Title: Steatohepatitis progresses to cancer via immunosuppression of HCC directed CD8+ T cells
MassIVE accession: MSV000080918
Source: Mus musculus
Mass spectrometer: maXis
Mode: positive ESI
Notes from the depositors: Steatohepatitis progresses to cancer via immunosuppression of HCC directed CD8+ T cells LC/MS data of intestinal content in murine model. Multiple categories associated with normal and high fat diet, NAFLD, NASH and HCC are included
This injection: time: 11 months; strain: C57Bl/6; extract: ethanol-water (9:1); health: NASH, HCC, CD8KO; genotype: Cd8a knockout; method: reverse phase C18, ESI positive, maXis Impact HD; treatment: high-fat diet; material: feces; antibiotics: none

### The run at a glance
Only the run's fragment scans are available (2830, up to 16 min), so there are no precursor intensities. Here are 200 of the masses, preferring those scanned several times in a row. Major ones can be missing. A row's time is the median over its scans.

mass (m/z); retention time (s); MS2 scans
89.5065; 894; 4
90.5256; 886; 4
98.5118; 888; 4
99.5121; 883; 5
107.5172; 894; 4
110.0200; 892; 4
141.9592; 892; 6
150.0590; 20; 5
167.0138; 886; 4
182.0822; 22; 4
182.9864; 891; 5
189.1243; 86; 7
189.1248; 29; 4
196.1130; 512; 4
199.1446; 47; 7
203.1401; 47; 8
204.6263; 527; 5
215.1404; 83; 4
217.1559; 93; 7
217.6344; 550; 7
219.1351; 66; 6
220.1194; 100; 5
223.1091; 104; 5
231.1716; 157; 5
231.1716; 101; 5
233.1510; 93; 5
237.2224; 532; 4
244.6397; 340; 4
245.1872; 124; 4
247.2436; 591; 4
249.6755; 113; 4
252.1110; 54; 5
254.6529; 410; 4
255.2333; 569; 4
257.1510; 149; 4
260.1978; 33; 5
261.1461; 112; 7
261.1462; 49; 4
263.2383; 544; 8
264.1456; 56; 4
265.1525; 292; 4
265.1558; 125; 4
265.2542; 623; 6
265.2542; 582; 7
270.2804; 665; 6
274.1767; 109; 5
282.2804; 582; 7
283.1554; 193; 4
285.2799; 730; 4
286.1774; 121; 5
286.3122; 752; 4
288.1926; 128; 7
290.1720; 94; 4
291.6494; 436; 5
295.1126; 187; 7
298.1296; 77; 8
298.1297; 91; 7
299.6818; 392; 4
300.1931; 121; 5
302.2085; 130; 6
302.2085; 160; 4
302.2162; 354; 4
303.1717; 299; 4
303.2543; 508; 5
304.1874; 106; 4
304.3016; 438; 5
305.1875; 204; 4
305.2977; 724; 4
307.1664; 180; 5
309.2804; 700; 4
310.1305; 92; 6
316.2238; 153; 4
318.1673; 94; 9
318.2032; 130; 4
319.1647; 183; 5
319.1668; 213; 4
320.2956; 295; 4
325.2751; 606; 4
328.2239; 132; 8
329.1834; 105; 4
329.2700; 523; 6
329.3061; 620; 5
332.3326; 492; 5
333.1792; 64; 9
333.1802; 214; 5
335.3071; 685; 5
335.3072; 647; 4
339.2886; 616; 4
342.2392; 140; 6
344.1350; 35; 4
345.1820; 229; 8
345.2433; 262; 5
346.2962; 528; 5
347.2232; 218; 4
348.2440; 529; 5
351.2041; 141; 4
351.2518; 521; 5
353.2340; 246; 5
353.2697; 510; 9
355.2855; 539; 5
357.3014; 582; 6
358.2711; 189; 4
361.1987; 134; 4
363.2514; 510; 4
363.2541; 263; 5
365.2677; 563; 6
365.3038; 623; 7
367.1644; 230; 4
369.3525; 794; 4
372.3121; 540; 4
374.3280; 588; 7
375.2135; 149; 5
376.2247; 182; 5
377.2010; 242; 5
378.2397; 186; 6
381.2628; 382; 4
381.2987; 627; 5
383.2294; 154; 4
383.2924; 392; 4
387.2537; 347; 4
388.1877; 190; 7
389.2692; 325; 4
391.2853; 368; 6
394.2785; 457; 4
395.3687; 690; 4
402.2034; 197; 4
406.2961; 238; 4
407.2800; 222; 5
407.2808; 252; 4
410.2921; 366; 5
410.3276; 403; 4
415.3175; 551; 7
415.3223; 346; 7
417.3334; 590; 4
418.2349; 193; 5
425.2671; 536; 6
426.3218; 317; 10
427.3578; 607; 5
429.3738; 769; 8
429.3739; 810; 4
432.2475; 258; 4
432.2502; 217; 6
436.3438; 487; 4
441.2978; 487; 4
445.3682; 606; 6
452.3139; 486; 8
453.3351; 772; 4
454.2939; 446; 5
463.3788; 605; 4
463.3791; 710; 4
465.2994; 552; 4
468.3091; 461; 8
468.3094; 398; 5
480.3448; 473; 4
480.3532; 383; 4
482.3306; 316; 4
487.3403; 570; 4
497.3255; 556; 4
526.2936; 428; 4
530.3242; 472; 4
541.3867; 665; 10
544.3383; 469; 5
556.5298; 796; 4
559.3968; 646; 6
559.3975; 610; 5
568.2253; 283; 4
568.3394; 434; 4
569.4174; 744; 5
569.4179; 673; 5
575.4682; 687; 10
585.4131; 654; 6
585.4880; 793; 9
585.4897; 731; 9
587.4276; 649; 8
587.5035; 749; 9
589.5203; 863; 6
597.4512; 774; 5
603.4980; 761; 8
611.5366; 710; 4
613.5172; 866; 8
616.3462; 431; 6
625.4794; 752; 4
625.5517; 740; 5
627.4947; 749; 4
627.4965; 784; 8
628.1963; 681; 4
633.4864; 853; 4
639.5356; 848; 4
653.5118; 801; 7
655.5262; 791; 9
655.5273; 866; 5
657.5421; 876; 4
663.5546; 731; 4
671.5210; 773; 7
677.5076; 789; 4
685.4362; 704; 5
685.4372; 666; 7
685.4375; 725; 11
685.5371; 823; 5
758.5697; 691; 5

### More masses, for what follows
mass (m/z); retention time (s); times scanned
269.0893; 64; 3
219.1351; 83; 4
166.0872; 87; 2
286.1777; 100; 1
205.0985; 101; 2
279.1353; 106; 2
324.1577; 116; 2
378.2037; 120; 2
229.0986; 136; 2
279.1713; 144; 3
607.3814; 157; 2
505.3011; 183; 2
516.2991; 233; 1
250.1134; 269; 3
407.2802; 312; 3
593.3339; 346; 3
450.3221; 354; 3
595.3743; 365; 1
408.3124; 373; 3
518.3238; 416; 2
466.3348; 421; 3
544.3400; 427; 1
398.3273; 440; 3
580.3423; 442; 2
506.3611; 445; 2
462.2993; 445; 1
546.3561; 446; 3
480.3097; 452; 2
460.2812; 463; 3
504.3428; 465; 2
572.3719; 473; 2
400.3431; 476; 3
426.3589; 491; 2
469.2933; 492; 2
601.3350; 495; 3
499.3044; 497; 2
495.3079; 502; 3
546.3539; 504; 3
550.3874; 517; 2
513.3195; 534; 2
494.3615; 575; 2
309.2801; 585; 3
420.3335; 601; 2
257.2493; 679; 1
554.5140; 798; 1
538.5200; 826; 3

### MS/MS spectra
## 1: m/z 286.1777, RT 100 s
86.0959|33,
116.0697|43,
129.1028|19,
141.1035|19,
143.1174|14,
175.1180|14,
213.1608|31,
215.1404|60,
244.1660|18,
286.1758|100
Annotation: [M+H]+ of C13H23N3O4; a weak lead is Ala-Pro-Val, CC(N)C(=O)N1CCCC1C(=O)NC(C(=O)O)C(C)C or something close to it. This scan alone may not settle the call. (p = 0.50).
Peaks: 286.1758 C13H24N3O4+ (precursor); 244.1660 C11H22N3O3+ (C2H2O lost); 215.1404 C10H19N2O3+ (C3H5NO lost); 213.1608 C11H21N2O2+ (C2H3NO2 lost); 143.1174 C7H15N2O+ (C6H9NO3 lost); 141.1035 C7H13N2O+ (C6H11NO3 lost); 129.1028 C6H13N2O+ (C7H11NO3 lost); 86.0959 C5H12N+

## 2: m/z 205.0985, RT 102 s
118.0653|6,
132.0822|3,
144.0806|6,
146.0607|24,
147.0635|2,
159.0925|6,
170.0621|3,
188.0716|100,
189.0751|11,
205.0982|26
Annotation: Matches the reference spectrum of Tryptophan. Formula C11H12N2O2, ion [M+H]+, structure NC(Cc1c[nH]c2ccccc12)C(=O)O. Ambiguous: O=C(O)CNCc1c[nH]c2ccccc12 fits too. Class: Indoles and derivatives.
Peaks: 205.0982 C11H13N2O2+ (precursor); 188.0716 C11H10NO2+ (NH3 lost); 159.0925 C10H11N2+ (CH2O2 lost); 146.0607 C9H8NO+ (C2H5NO lost); 144.0806 C10H10N+ (CH3NO2 lost); 132.0822 C9H10N+ (C2H3NO2 lost); 118.0653 C8H8N+ (C3H5NO2 lost)

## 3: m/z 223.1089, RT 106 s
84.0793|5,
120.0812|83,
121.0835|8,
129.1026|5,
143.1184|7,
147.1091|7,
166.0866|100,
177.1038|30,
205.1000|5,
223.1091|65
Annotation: Formula C11H14N2O3, ion [M+H]+. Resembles Glycyl-L-phenylalanine (NCC(=O)NC(Cc1ccccc1)C(=O)O) but not peak for peak; possibly an isomer. Compound class: Organic acids and derivatives > Carboxylic acids and derivatives.
Peaks: 223.1091 C11H15N2O3+ (precursor); 177.1038 C10H13N2O+ (CH2O2 lost); 166.0866 C9H12NO2+ (C2H3NO lost); 120.0812 C8H10N+ (C3H5NO3 lost)

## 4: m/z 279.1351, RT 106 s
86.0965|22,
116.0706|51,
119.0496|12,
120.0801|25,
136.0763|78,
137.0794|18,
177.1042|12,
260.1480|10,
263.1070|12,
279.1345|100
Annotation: [M+H]+ of C14H18N2O4; a weak lead is tyrosyl-proline, NC(Cc1ccc(O)cc1)C(=O)N1CCCC1C(=O)O or something close to it. (p = 0.66). Likely class: Carboxylic acids and derivatives.
Peaks: 279.1345 C14H19N2O4+ (precursor); 136.0763 C8H10NO+ (C6H9NO3 lost); 120.0801 C8H10N+ (C6H9NO4 lost); 119.0496 C8H7O+ (C6H12N2O3 lost); 116.0706 C5H10NO2+ (C9H9NO2 lost); 86.0965 C5H12N+ (C9H7NO4 lost)

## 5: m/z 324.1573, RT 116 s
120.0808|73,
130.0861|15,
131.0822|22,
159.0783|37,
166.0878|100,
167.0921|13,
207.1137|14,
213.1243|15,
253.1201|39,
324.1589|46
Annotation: [M+H]+ of C15H21N3O5; probably Ala-Ser-Phe, CC(N)C(=O)NC(CO)C(=O)NC(Cc1ccccc1)C(=O)O or a near isomer. (p = 0.73).
Peaks: 324.1589 C15H22N3O5+ (precursor); 253.1201 C12H17N2O4+ (C3H5NO lost); 213.1243 C10H17N2O3+ (C5H5NO2 lost); 207.1137 C11H15N2O2+ (C4H7NO3 lost); 166.0878 C9H12NO2+ (C6H10N2O3 lost); 131.0822 C5H11N2O2+ (C10H11NO3 lost); 130.0861 C6H12NO2+ (C9H10N2O3 lost); 120.0808 C8H10N+

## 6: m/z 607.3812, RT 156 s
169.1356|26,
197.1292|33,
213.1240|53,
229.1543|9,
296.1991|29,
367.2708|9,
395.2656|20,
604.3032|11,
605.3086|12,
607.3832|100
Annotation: [M+H]+ of C30H50N6O7; a weak lead is CC(C)C(NC(=O)C1CCCN1)C(=O)NC(C(=O)NC(C(=O)N1CCCC1C(=O)N1CCCC1C(=O)O)C(C)C)C(C)C or something close to it. (p = 0.60). Likely class: Polypeptides.
Peaks: 607.3832 C30H51N6O7+ (precursor); 296.1991 C15H26N3O3+; 229.1543 C11H21N2O3+; 213.1240 C10H17N2O3+; 197.1292 C10H17N2O2+

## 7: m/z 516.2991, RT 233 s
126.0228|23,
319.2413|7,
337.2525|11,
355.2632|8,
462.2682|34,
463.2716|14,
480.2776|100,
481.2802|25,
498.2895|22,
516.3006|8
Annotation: Level 3: C26H45NO7S | [M+H]+ | taurohyocholic acid or isomer | CC(CCC(=O)NCCS(=O)(=O)O)C1CCC2C3C(O)C(O)C4CC(O)CCC4(C)C3CCC12C Alternative with the same formula: Taurocholic acid (CC(CCC(O)=NCCS(=O)(=O)O)C1CCC2C3C(O)CC4CC(O)CCC4(C)C3CC(O)C12C). (Lipids and lipid-like molecules > Steroids and steroid derivatives).
Peaks: 516.3006 C26H46NO7S+ (precursor); 498.2895 C26H44NO6S+ (H2O lost); 480.2776 C26H42NO5S+ (2 H2O lost); 462.2682 C26H40NO4S+ (3 H2O lost); 355.2632 C24H35O2+; 337.2525 C24H33O+; 319.2413 C24H31+; 126.0228 C2H8NO3S+

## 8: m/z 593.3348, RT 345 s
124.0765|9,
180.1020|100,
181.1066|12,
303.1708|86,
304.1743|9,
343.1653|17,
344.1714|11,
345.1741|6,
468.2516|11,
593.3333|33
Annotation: [M+H]+ of C33H44N4O6; best candidate, uncertain: Urobilinogen, CCC1=C(C)C(Cc2[nH]c(Cc3[nH]c(CC4NC(=O)C(C)=C4CC)c(C)c3CCC(=O)O)c(CCC(=O)O)c2C)NC1=O. (p = 0.67). Likely class: Tetrapyrroles and derivatives.
Possible structures for C33H44N4O6 [M+H]+ (probability): Urobilinogen, CCC1=C(C)C(Cc2[nH]c(Cc3[nH]c(CC4NC(=O)C(C)=C4CC)c(C)c3CCC(=O)O)c(CCC(=O)O)c2C)NC1=O (67%); CCC1=C(C)C(Cc2[nH]c(Cc3[nH]c(CC4NC(=O)C(CC)=C4C)c(C)c3CCC(=O)O)c(CCC(=O)O)c2C)NC1=O (6%); not listed (27%)
Peaks: 593.3333 C33H45N4O6+ (precursor); 345.1741 C21H21N4O+; 343.1653 C19H23N2O4+; 303.1708 C17H23N2O3+; 180.1020 C10H14NO2+; 124.0765 C7H10NO+

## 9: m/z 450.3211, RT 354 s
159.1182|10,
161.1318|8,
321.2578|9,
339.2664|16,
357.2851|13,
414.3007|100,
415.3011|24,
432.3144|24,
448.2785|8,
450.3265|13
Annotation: [M+H]+ of C26H43NO5. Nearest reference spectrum Glycoursodeoxycholic acid, C1(C(C)CCC(=O)NCC(=O)O)CCC2C3C(O)CC4CC(O)CCC4(C)C3CCC12C; the fit is partial, so an isomer is as likely. The spectrum does not separate it from Glycohyodeoxycholic acid (CC(CCC(=O)NCC(=O)O)C1CCC2C3CC(O)C4CC(O)CCC4(C)C3CCC12C).
Peaks: 450.3265 C26H44NO5+ (precursor); 432.3144 C26H42NO4+ (H2O lost); 414.3007 C26H40NO3+ (2 H2O lost); 321.2578 C24H33+; 161.1318 C12H17+

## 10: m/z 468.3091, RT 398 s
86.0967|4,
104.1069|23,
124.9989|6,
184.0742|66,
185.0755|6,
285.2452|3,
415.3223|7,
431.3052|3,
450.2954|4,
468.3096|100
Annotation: [M+H]+ of LPC 14:0, C22H46NO7P (rule-based lipid annotation). The spectrum gives chain length, not branching or attachment site.
Peaks: 468.3096 C22H47NO7P+ (precursor); 285.2452 C17H33O3+ (C5H14NO4P lost); 184.0742 C5H15NO4P+; 104.1069 C5H14NO+; 86.0967 C5H12N+

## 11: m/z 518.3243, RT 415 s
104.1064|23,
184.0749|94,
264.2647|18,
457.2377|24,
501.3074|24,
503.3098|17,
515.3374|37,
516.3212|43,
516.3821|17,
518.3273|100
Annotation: Lipid: LPC 18:3 (C26H48NO7P, [M+H]+).
Peaks: 518.3273 C26H49NO7P+ (precursor); 104.1064 C5H14NO+

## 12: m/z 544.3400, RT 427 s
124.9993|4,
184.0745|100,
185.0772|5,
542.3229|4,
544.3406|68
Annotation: Tentatively the lipid LPC 20:4 (C28H50NO7P, [M+H]+). (p = 0.53).
Peaks: 544.3406 C28H51NO7P+ (precursor); 184.0745 C5H15NO4P+; 124.9993 C2H6O4P+

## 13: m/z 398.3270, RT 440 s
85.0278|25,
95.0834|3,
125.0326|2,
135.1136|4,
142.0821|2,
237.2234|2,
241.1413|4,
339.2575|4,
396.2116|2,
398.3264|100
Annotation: Level 3: CAR 16:1 | C23H43NO4 | [M+H]+.
Peaks: 398.3264 C23H44NO4+ (precursor); 237.2234 C16H29O+ (C7H15NO3 lost); 85.0278 C4H5O2+

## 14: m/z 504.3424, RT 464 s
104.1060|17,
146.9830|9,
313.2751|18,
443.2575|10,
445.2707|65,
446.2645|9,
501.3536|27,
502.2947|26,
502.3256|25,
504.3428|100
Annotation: Tentatively the lipid LPC O-16:0 (C24H52NO6P, [M+Na]+).

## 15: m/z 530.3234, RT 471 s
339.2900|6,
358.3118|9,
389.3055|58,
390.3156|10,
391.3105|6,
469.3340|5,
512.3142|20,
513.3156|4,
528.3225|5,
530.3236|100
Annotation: lysophosphatidylethanolamine; LPE 22:4; C27H48NO7P; [M+H]+.
Peaks: 530.3236 C27H49NO7P+ (precursor); 512.3142 C27H47NO6P+ (H2O lost); 390.3156 C21H45NO3P+ (C6H4O4 lost); 389.3055 C25H41O3+ (C2H8NO4P lost); 358.3118 C24H40NO+ (C3H9O6P lost); 339.2900 C21H39O3+ (C6H10NO4P lost)

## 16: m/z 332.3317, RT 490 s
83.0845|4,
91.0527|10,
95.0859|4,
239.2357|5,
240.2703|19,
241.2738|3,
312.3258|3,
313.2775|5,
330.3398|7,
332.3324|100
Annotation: [M]+ of C23H42N; probably Benzyl-dimethyl-tetradecylammonium, CCCCCCCCCCCCCC[N+](C)(C)Cc1ccccc1 or a near isomer.

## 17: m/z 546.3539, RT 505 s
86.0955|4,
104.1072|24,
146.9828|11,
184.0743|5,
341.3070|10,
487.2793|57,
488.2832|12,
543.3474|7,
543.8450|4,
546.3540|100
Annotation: Tentative: LPC 18:0 (C26H54NO7P, [M+Na]+). Branching and the place of the chain on the backbone are not determined.
Peaks: 546.3540 C26H54NNaO7P+ (precursor); 487.2793 C23H45NaO7P+ (C3H9N lost); 341.3070 C21H41O3+; 146.9828 C2H5NaO4P+; 104.1072 C5H14NO+; 86.0955 C5H12N+

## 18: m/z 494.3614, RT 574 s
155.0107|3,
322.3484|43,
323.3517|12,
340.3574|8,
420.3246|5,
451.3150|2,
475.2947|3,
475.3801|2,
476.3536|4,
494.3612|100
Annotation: Lipid LPE O-20:1 (C25H52NO6P, [M+H]+); chains and positions are not fixed. (p = 0.94).
Peaks: 494.3612 C25H53NO6P+ (precursor); 476.3536 C25H51NO5P+ (H2O lost); 420.3246 C22H47NO4P+ (C3H6O2 lost); 340.3574 C22H46NO+ (C3H7O5P lost); 322.3484 C22H44N+ (C3H9O6P lost); 155.0107 C3H8O5P+

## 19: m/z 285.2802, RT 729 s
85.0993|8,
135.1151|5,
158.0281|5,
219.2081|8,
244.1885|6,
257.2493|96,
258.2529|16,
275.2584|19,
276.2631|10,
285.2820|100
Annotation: ethyl hexadecanoate, CCCCCCCCCCCCCCCC(=O)OCC or a close isomer (C18H36O2, [M+H]+). This scan alone may not settle the call. (p = 0.93).
Possible structures for C18H36O2 [M+H]+ (probability): ethyl hexadecanoate, CCCCCCCCCCCCCCCC(=O)OCC (35%); stearic acid, CCCCCCCCCCCCCCCCCC(=O)O (4%); not listed (61%)
Peaks: 285.2820 C18H37O2+ (precursor); 257.2493 C16H33O2+ (C2H4 lost)

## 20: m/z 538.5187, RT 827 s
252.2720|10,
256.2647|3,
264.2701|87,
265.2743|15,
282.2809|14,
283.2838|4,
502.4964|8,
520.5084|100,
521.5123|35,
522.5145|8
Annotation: Level 3: Cer 18:1;O2/16:0 | C34H67NO3 | [M+H]+. Double-bond positions are not determined.
Peaks: 520.5084 C34H66NO2+ (H2O lost); 502.4964 C34H64NO+ (2 H2O lost); 282.2809 C18H36NO+; 264.2701 C18H34N+

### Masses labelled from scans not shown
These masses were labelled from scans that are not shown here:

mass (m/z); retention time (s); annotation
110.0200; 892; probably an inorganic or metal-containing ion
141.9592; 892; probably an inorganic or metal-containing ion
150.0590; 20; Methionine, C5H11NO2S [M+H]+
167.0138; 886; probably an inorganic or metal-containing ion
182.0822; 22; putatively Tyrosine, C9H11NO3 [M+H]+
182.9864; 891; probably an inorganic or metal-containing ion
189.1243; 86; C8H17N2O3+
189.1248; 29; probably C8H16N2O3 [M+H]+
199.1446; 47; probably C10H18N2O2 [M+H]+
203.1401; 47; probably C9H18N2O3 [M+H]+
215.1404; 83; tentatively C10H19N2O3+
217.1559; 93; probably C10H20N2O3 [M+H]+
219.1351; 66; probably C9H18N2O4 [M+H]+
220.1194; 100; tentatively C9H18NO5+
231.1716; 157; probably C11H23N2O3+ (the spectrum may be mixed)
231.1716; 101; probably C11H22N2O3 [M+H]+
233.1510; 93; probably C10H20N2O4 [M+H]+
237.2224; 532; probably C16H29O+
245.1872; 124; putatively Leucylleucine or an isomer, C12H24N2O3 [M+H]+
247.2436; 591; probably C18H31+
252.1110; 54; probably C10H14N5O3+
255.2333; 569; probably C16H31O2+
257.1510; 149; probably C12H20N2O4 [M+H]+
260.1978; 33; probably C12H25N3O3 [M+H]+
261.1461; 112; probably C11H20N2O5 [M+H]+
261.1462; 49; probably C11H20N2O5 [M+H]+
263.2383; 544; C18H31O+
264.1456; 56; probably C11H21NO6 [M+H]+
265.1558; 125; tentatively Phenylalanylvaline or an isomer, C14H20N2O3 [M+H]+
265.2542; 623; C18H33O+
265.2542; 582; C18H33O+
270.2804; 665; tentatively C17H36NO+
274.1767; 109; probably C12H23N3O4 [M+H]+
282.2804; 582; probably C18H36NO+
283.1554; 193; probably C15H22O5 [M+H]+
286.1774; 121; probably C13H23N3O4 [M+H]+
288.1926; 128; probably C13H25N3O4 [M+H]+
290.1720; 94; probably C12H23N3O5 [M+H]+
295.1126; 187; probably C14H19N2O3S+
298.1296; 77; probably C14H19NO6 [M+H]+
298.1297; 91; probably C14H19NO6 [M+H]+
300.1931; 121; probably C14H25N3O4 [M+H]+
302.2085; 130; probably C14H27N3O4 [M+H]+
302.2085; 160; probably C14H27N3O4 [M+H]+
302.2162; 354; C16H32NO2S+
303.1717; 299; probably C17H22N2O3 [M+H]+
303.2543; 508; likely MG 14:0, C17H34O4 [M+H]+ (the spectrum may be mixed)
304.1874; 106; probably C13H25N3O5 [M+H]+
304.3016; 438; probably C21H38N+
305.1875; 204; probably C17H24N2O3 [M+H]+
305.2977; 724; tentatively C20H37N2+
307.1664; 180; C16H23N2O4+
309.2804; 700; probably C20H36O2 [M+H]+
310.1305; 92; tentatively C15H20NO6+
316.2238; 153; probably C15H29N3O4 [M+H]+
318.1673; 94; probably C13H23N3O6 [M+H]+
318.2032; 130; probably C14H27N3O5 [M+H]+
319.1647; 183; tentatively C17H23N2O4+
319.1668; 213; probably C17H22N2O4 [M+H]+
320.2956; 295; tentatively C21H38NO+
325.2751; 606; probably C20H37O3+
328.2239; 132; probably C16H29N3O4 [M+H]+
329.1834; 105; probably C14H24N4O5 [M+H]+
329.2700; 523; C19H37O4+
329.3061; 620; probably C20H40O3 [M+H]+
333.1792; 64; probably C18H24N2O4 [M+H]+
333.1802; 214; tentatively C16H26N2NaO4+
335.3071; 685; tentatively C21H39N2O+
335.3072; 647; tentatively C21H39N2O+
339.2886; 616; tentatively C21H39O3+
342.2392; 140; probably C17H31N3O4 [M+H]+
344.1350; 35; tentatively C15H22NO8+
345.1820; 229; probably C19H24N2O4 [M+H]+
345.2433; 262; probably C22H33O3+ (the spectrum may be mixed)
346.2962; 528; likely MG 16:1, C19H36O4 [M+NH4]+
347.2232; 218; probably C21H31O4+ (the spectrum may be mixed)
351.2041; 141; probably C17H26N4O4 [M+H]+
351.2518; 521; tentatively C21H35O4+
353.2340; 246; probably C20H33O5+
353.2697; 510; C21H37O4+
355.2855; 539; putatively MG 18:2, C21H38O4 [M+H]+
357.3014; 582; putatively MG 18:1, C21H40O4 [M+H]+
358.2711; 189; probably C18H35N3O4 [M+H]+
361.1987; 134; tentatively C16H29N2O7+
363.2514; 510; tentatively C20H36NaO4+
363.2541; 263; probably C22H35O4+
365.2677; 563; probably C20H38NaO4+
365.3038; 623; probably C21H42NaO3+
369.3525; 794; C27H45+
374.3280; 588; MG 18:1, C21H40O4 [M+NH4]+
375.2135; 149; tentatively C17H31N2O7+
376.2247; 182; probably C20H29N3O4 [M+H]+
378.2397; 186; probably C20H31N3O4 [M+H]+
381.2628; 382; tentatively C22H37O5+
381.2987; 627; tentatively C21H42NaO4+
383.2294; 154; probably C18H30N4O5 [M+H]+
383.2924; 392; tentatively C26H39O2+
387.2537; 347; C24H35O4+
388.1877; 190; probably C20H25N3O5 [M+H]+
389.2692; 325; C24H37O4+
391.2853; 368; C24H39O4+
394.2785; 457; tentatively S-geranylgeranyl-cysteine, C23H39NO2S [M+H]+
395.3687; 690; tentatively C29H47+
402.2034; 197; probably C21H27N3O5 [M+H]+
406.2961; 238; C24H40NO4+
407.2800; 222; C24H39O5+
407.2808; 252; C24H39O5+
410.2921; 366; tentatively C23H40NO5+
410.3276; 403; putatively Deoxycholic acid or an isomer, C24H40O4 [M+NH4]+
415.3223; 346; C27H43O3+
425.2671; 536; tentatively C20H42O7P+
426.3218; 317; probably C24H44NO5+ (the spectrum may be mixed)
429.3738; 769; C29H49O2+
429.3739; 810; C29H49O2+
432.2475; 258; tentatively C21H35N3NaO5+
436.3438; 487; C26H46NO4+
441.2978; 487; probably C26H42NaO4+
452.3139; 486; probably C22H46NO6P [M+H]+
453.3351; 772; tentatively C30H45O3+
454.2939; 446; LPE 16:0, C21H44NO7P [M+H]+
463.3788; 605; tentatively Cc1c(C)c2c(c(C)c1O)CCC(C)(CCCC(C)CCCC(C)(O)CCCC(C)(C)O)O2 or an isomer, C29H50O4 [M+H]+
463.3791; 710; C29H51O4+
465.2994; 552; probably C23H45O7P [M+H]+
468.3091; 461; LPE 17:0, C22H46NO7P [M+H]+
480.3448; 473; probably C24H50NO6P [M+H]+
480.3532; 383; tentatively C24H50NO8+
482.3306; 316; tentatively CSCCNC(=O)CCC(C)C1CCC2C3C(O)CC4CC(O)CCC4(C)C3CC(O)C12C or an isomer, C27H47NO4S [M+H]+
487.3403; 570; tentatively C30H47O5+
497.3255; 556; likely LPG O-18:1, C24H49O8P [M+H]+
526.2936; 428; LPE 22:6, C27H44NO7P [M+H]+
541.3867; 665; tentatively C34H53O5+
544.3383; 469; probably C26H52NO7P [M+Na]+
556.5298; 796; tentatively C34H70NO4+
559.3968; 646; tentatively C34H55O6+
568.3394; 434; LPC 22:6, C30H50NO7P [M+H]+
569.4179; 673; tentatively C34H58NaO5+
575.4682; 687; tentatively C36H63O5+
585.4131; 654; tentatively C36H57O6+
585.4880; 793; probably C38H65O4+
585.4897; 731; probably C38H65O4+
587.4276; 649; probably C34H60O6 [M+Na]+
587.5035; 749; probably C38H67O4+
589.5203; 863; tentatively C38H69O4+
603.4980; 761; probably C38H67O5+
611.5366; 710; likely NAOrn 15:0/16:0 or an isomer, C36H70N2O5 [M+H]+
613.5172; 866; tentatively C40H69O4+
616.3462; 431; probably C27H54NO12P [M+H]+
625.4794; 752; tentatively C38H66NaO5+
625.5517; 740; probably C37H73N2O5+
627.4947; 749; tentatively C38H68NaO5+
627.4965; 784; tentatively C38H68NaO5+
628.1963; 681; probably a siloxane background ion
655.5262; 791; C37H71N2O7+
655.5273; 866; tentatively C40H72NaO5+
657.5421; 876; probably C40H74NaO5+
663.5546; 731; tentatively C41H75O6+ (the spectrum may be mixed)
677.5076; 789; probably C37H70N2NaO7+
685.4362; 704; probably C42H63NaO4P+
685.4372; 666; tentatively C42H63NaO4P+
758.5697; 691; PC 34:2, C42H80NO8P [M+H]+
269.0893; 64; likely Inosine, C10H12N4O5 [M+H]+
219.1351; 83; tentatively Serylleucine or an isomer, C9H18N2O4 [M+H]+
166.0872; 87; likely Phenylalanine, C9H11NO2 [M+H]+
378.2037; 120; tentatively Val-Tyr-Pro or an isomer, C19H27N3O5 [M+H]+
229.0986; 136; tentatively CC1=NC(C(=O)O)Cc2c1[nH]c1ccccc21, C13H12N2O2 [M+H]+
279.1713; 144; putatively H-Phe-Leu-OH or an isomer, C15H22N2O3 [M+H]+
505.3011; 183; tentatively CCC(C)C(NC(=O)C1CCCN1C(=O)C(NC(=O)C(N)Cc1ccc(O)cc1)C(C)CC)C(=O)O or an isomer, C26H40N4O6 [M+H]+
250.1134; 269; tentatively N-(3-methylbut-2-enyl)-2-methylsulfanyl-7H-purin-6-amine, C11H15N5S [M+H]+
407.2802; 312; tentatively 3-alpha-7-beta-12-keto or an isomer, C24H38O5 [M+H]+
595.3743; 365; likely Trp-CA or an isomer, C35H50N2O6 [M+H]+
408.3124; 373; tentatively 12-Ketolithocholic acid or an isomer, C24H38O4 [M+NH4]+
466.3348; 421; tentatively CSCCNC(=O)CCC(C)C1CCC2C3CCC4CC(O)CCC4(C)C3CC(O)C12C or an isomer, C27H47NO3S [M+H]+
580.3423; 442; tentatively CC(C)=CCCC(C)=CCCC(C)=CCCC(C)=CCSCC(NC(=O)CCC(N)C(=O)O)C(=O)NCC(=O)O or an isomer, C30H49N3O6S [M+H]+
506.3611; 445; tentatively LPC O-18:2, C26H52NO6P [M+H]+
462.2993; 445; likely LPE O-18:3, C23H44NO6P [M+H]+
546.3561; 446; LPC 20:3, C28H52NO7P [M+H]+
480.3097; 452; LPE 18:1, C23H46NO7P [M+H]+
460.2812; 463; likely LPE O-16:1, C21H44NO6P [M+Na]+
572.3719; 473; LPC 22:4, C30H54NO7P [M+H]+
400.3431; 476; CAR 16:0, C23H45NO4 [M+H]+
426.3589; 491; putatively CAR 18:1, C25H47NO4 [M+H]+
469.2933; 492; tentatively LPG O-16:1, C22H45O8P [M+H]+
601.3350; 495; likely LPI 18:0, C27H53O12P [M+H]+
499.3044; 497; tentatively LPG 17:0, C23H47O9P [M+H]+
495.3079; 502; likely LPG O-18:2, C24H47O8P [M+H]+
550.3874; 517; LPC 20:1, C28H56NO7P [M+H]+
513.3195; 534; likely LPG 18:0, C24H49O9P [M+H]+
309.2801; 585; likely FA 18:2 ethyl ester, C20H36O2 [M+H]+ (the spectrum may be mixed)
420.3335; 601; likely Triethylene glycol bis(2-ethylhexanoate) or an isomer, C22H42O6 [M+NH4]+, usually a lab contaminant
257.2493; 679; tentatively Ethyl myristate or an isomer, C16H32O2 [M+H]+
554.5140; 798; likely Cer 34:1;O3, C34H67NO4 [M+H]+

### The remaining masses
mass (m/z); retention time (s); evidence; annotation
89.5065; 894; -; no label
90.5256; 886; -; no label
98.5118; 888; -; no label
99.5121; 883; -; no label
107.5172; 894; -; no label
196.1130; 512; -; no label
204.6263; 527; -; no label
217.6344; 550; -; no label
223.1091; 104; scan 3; tentatively Glycyl-L-phenylalanine or an isomer, C11H14N2O3 [M+H]+
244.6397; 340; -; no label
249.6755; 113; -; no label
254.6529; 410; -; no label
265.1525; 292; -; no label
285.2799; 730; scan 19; likely ethyl hexadecanoate or an isomer, C18H36O2 [M+H]+
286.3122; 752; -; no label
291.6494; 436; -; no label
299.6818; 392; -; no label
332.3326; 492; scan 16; likely Benzyl-dimethyl-tetradecylammonium or an isomer, C23H42N [M]+, usually a lab contaminant
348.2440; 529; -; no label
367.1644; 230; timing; probably [M+Na]+ of the molecule that gives 345.1820 (C19H24N2O4)
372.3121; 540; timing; probably [M+NH4]+ of the molecule that gives 355.2855 (putatively MG 18:2)
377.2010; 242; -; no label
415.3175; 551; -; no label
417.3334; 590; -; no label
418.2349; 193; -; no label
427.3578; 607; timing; probably [M+H-2H2O]+ of the molecule that gives 463.3788 (C29H50O4)
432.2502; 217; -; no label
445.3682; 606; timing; probably [M+H-H2O]+ of the molecule that gives 463.3788 (C29H50O4)
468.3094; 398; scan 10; LPC 14:0, C22H46NO7P [M+H]+
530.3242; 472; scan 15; LPE 22:4, C27H48NO7P [M+H]+
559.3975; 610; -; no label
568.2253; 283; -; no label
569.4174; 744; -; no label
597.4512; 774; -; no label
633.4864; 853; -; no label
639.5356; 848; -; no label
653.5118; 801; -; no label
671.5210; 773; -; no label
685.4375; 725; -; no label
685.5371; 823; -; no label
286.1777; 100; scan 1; tentatively Ala-Pro-Val or an isomer, C13H23N3O4 [M+H]+
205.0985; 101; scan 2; putatively Tryptophan or an isomer, C11H12N2O2 [M+H]+
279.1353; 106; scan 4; tentatively tyrosyl-proline or an isomer, C14H18N2O4 [M+H]+
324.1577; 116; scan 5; likely Ala-Ser-Phe or an isomer, C15H21N3O5 [M+H]+
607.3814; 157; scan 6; tentatively CC(C)C(NC(=O)C1CCCN1)C(=O)NC(C(=O)NC(C(=O)N1CCCC1C(=O)N1CCCC1C(=O)O)C(C)C)C(C)C or an isomer, C30H50N6O7 [M+H]+
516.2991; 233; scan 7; tentatively taurohyocholic acid or an isomer, C26H45NO7S [M+H]+
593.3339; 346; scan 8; tentatively Urobilinogen, C33H44N4O6 [M+H]+
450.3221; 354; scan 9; tentatively Glycoursodeoxycholic acid or an isomer, C26H43NO5 [M+H]+
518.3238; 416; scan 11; LPC 18:3, C26H48NO7P [M+H]+
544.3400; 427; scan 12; tentatively LPC 20:4, C28H50NO7P [M+H]+
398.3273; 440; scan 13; CAR 16:1, C23H43NO4 [M+H]+
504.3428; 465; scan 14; tentatively LPC O-16:0, C24H52NO6P [M+Na]+
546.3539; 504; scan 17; tentatively LPC 18:0 or an isomer, C26H54NO7P [M+Na]+
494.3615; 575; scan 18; LPE O-20:1, C25H52NO6P [M+H]+
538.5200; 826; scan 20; Cer 18:1;O2/16:0, C34H67NO3 [M+H]+

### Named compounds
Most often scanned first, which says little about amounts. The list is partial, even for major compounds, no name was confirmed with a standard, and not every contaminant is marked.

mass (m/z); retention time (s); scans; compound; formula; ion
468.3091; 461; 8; LPE 17:0; C22H46NO7P; [M+H]+
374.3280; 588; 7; MG 18:1; C21H40O4; [M+NH4]+
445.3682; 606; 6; tentatively Cc1c(C)c2c(c(C)c1O)CCC(C)(CCCC(C)CCCC(C)(O)CCCC(C)(C)O)O2 or an isomer; C29H50O4; probably [M+H-H2O]+
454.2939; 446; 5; LPE 16:0; C21H44NO7P; [M+H]+
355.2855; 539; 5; putatively MG 18:2; C21H38O4; [M+H]+
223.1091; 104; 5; tentatively Glycyl-L-phenylalanine or an isomer; C11H14N2O3; [M+H]+
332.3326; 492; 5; likely Benzyl-dimethyl-tetradecylammonium or an isomer, usually a lab contaminant; C23H42N; [M]+
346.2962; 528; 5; likely MG 16:1; C19H36O4; [M+NH4]+
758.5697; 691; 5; PC 34:2; C42H80NO8P; [M+H]+
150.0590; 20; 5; Methionine; C5H11NO2S; [M+H]+
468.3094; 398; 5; LPC 14:0; C22H46NO7P; [M+H]+
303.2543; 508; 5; likely MG 14:0 (the spectrum may be mixed); C17H34O4; [M+H]+
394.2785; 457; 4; tentatively S-geranylgeranyl-cysteine; C23H39NO2S; [M+H]+
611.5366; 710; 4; likely NAOrn 15:0/16:0 or an isomer; C36H70N2O5; [M+H]+
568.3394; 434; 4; LPC 22:6; C30H50NO7P; [M+H]+
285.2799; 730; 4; likely ethyl hexadecanoate or an isomer; C18H36O2; [M+H]+
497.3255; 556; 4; likely LPG O-18:1; C24H49O8P; [M+H]+
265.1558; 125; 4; tentatively Phenylalanylvaline or an isomer; C14H20N2O3; [M+H]+
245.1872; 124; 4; putatively Leucylleucine or an isomer; C12H24N2O3; [M+H]+
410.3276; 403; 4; putatively Deoxycholic acid or an isomer; C24H40O4; [M+NH4]+
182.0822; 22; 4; putatively Tyrosine; C9H11NO3; [M+H]+
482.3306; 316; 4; tentatively CSCCNC(=O)CCC(C)C1CCC2C3C(O)CC4CC(O)CCC4(C)C3CC(O)C12C or an isomer; C27H47NO4S; [M+H]+
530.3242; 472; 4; LPE 22:4; C27H48NO7P; [M+H]+
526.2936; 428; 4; LPE 22:6; C27H44NO7P; [M+H]+
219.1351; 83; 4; tentatively Serylleucine or an isomer; C9H18N2O4; [M+H]+
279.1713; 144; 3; putatively H-Phe-Leu-OH or an isomer; C15H22N2O3; [M+H]+
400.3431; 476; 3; CAR 16:0; C23H45NO4; [M+H]+
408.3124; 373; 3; tentatively 12-Ketolithocholic acid or an isomer; C24H38O4; [M+NH4]+
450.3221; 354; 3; tentatively Glycoursodeoxycholic acid or an isomer; C26H43NO5; [M+H]+
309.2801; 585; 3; likely FA 18:2 ethyl ester (the spectrum may be mixed); C20H36O2; [M+H]+
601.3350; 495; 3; likely LPI 18:0; C27H53O12P; [M+H]+
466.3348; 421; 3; tentatively CSCCNC(=O)CCC(C)C1CCC2C3CCC4CC(O)CCC4(C)C3CC(O)C12C or an isomer; C27H47NO3S; [M+H]+
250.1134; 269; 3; tentatively N-(3-methylbut-2-enyl)-2-methylsulfanyl-7H-purin-6-amine; C11H15N5S; [M+H]+
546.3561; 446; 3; LPC 20:3; C28H52NO7P; [M+H]+
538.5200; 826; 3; Cer 18:1;O2/16:0; C34H67NO3; [M+H]+
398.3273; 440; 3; CAR 16:1; C23H43NO4; [M+H]+
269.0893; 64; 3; likely Inosine; C10H12N4O5; [M+H]+
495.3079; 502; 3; likely LPG O-18:2; C24H47O8P; [M+H]+
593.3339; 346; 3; tentatively Urobilinogen; C33H44N4O6; [M+H]+
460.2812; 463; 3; likely LPE O-16:1; C21H44NO6P; [M+Na]+
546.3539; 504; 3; tentatively LPC 18:0 or an isomer; C26H54NO7P; [M+Na]+
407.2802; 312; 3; tentatively 3-alpha-7-beta-12-keto or an isomer; C24H38O5; [M+H]+
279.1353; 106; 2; tentatively tyrosyl-proline or an isomer; C14H18N2O4; [M+H]+
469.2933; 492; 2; tentatively LPG O-16:1; C22H45O8P; [M+H]+
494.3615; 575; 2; LPE O-20:1; C25H52NO6P; [M+H]+
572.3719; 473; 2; LPC 22:4; C30H54NO7P; [M+H]+
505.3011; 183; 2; tentatively CCC(C)C(NC(=O)C1CCCN1C(=O)C(NC(=O)C(N)Cc1ccc(O)cc1)C(C)CC)C(=O)O or an isomer; C26H40N4O6; [M+H]+
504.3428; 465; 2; tentatively LPC O-16:0; C24H52NO6P; [M+Na]+
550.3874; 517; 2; LPC 20:1; C28H56NO7P; [M+H]+
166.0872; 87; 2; likely Phenylalanine; C9H11NO2; [M+H]+
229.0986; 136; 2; tentatively CC1=NC(C(=O)O)Cc2c1[nH]c1ccccc21; C13H12N2O2; [M+H]+
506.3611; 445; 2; tentatively LPC O-18:2; C26H52NO6P; [M+H]+
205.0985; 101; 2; putatively Tryptophan or an isomer; C11H12N2O2; [M+H]+
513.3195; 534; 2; likely LPG 18:0; C24H49O9P; [M+H]+
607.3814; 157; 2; tentatively CC(C)C(NC(=O)C1CCCN1)C(=O)NC(C(=O)NC(C(=O)N1CCCC1C(=O)N1CCCC1C(=O)O)C(C)C)C(C)C or an isomer; C30H50N6O7; [M+H]+
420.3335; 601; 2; likely Triethylene glycol bis(2-ethylhexanoate) or an isomer, usually a lab contaminant; C22H42O6; [M+NH4]+
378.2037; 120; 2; tentatively Val-Tyr-Pro or an isomer; C19H27N3O5; [M+H]+
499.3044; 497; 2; tentatively LPG 17:0; C23H47O9P; [M+H]+
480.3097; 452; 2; LPE 18:1; C23H46NO7P; [M+H]+
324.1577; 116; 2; likely Ala-Ser-Phe or an isomer; C15H21N3O5; [M+H]+
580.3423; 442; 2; tentatively CC(C)=CCCC(C)=CCCC(C)=CCCC(C)=CCSCC(NC(=O)CCC(N)C(=O)O)C(=O)NCC(=O)O or an isomer; C30H49N3O6S; [M+H]+
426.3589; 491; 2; putatively CAR 18:1; C25H47NO4; [M+H]+
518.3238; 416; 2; LPC 18:3; C26H48NO7P; [M+H]+
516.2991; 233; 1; tentatively taurohyocholic acid or an isomer; C26H45NO7S; [M+H]+
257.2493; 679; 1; tentatively Ethyl myristate or an isomer; C16H32O2; [M+H]+
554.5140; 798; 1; likely Cer 34:1;O3; C34H67NO4; [M+H]+
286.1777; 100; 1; tentatively Ala-Pro-Val or an isomer; C13H23N3O4; [M+H]+
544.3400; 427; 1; tentatively LPC 20:4; C28H50NO7P; [M+H]+
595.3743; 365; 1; likely Trp-CA or an isomer; C35H50N2O6; [M+H]+
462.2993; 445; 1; likely LPE O-18:3; C23H44NO6P; [M+H]+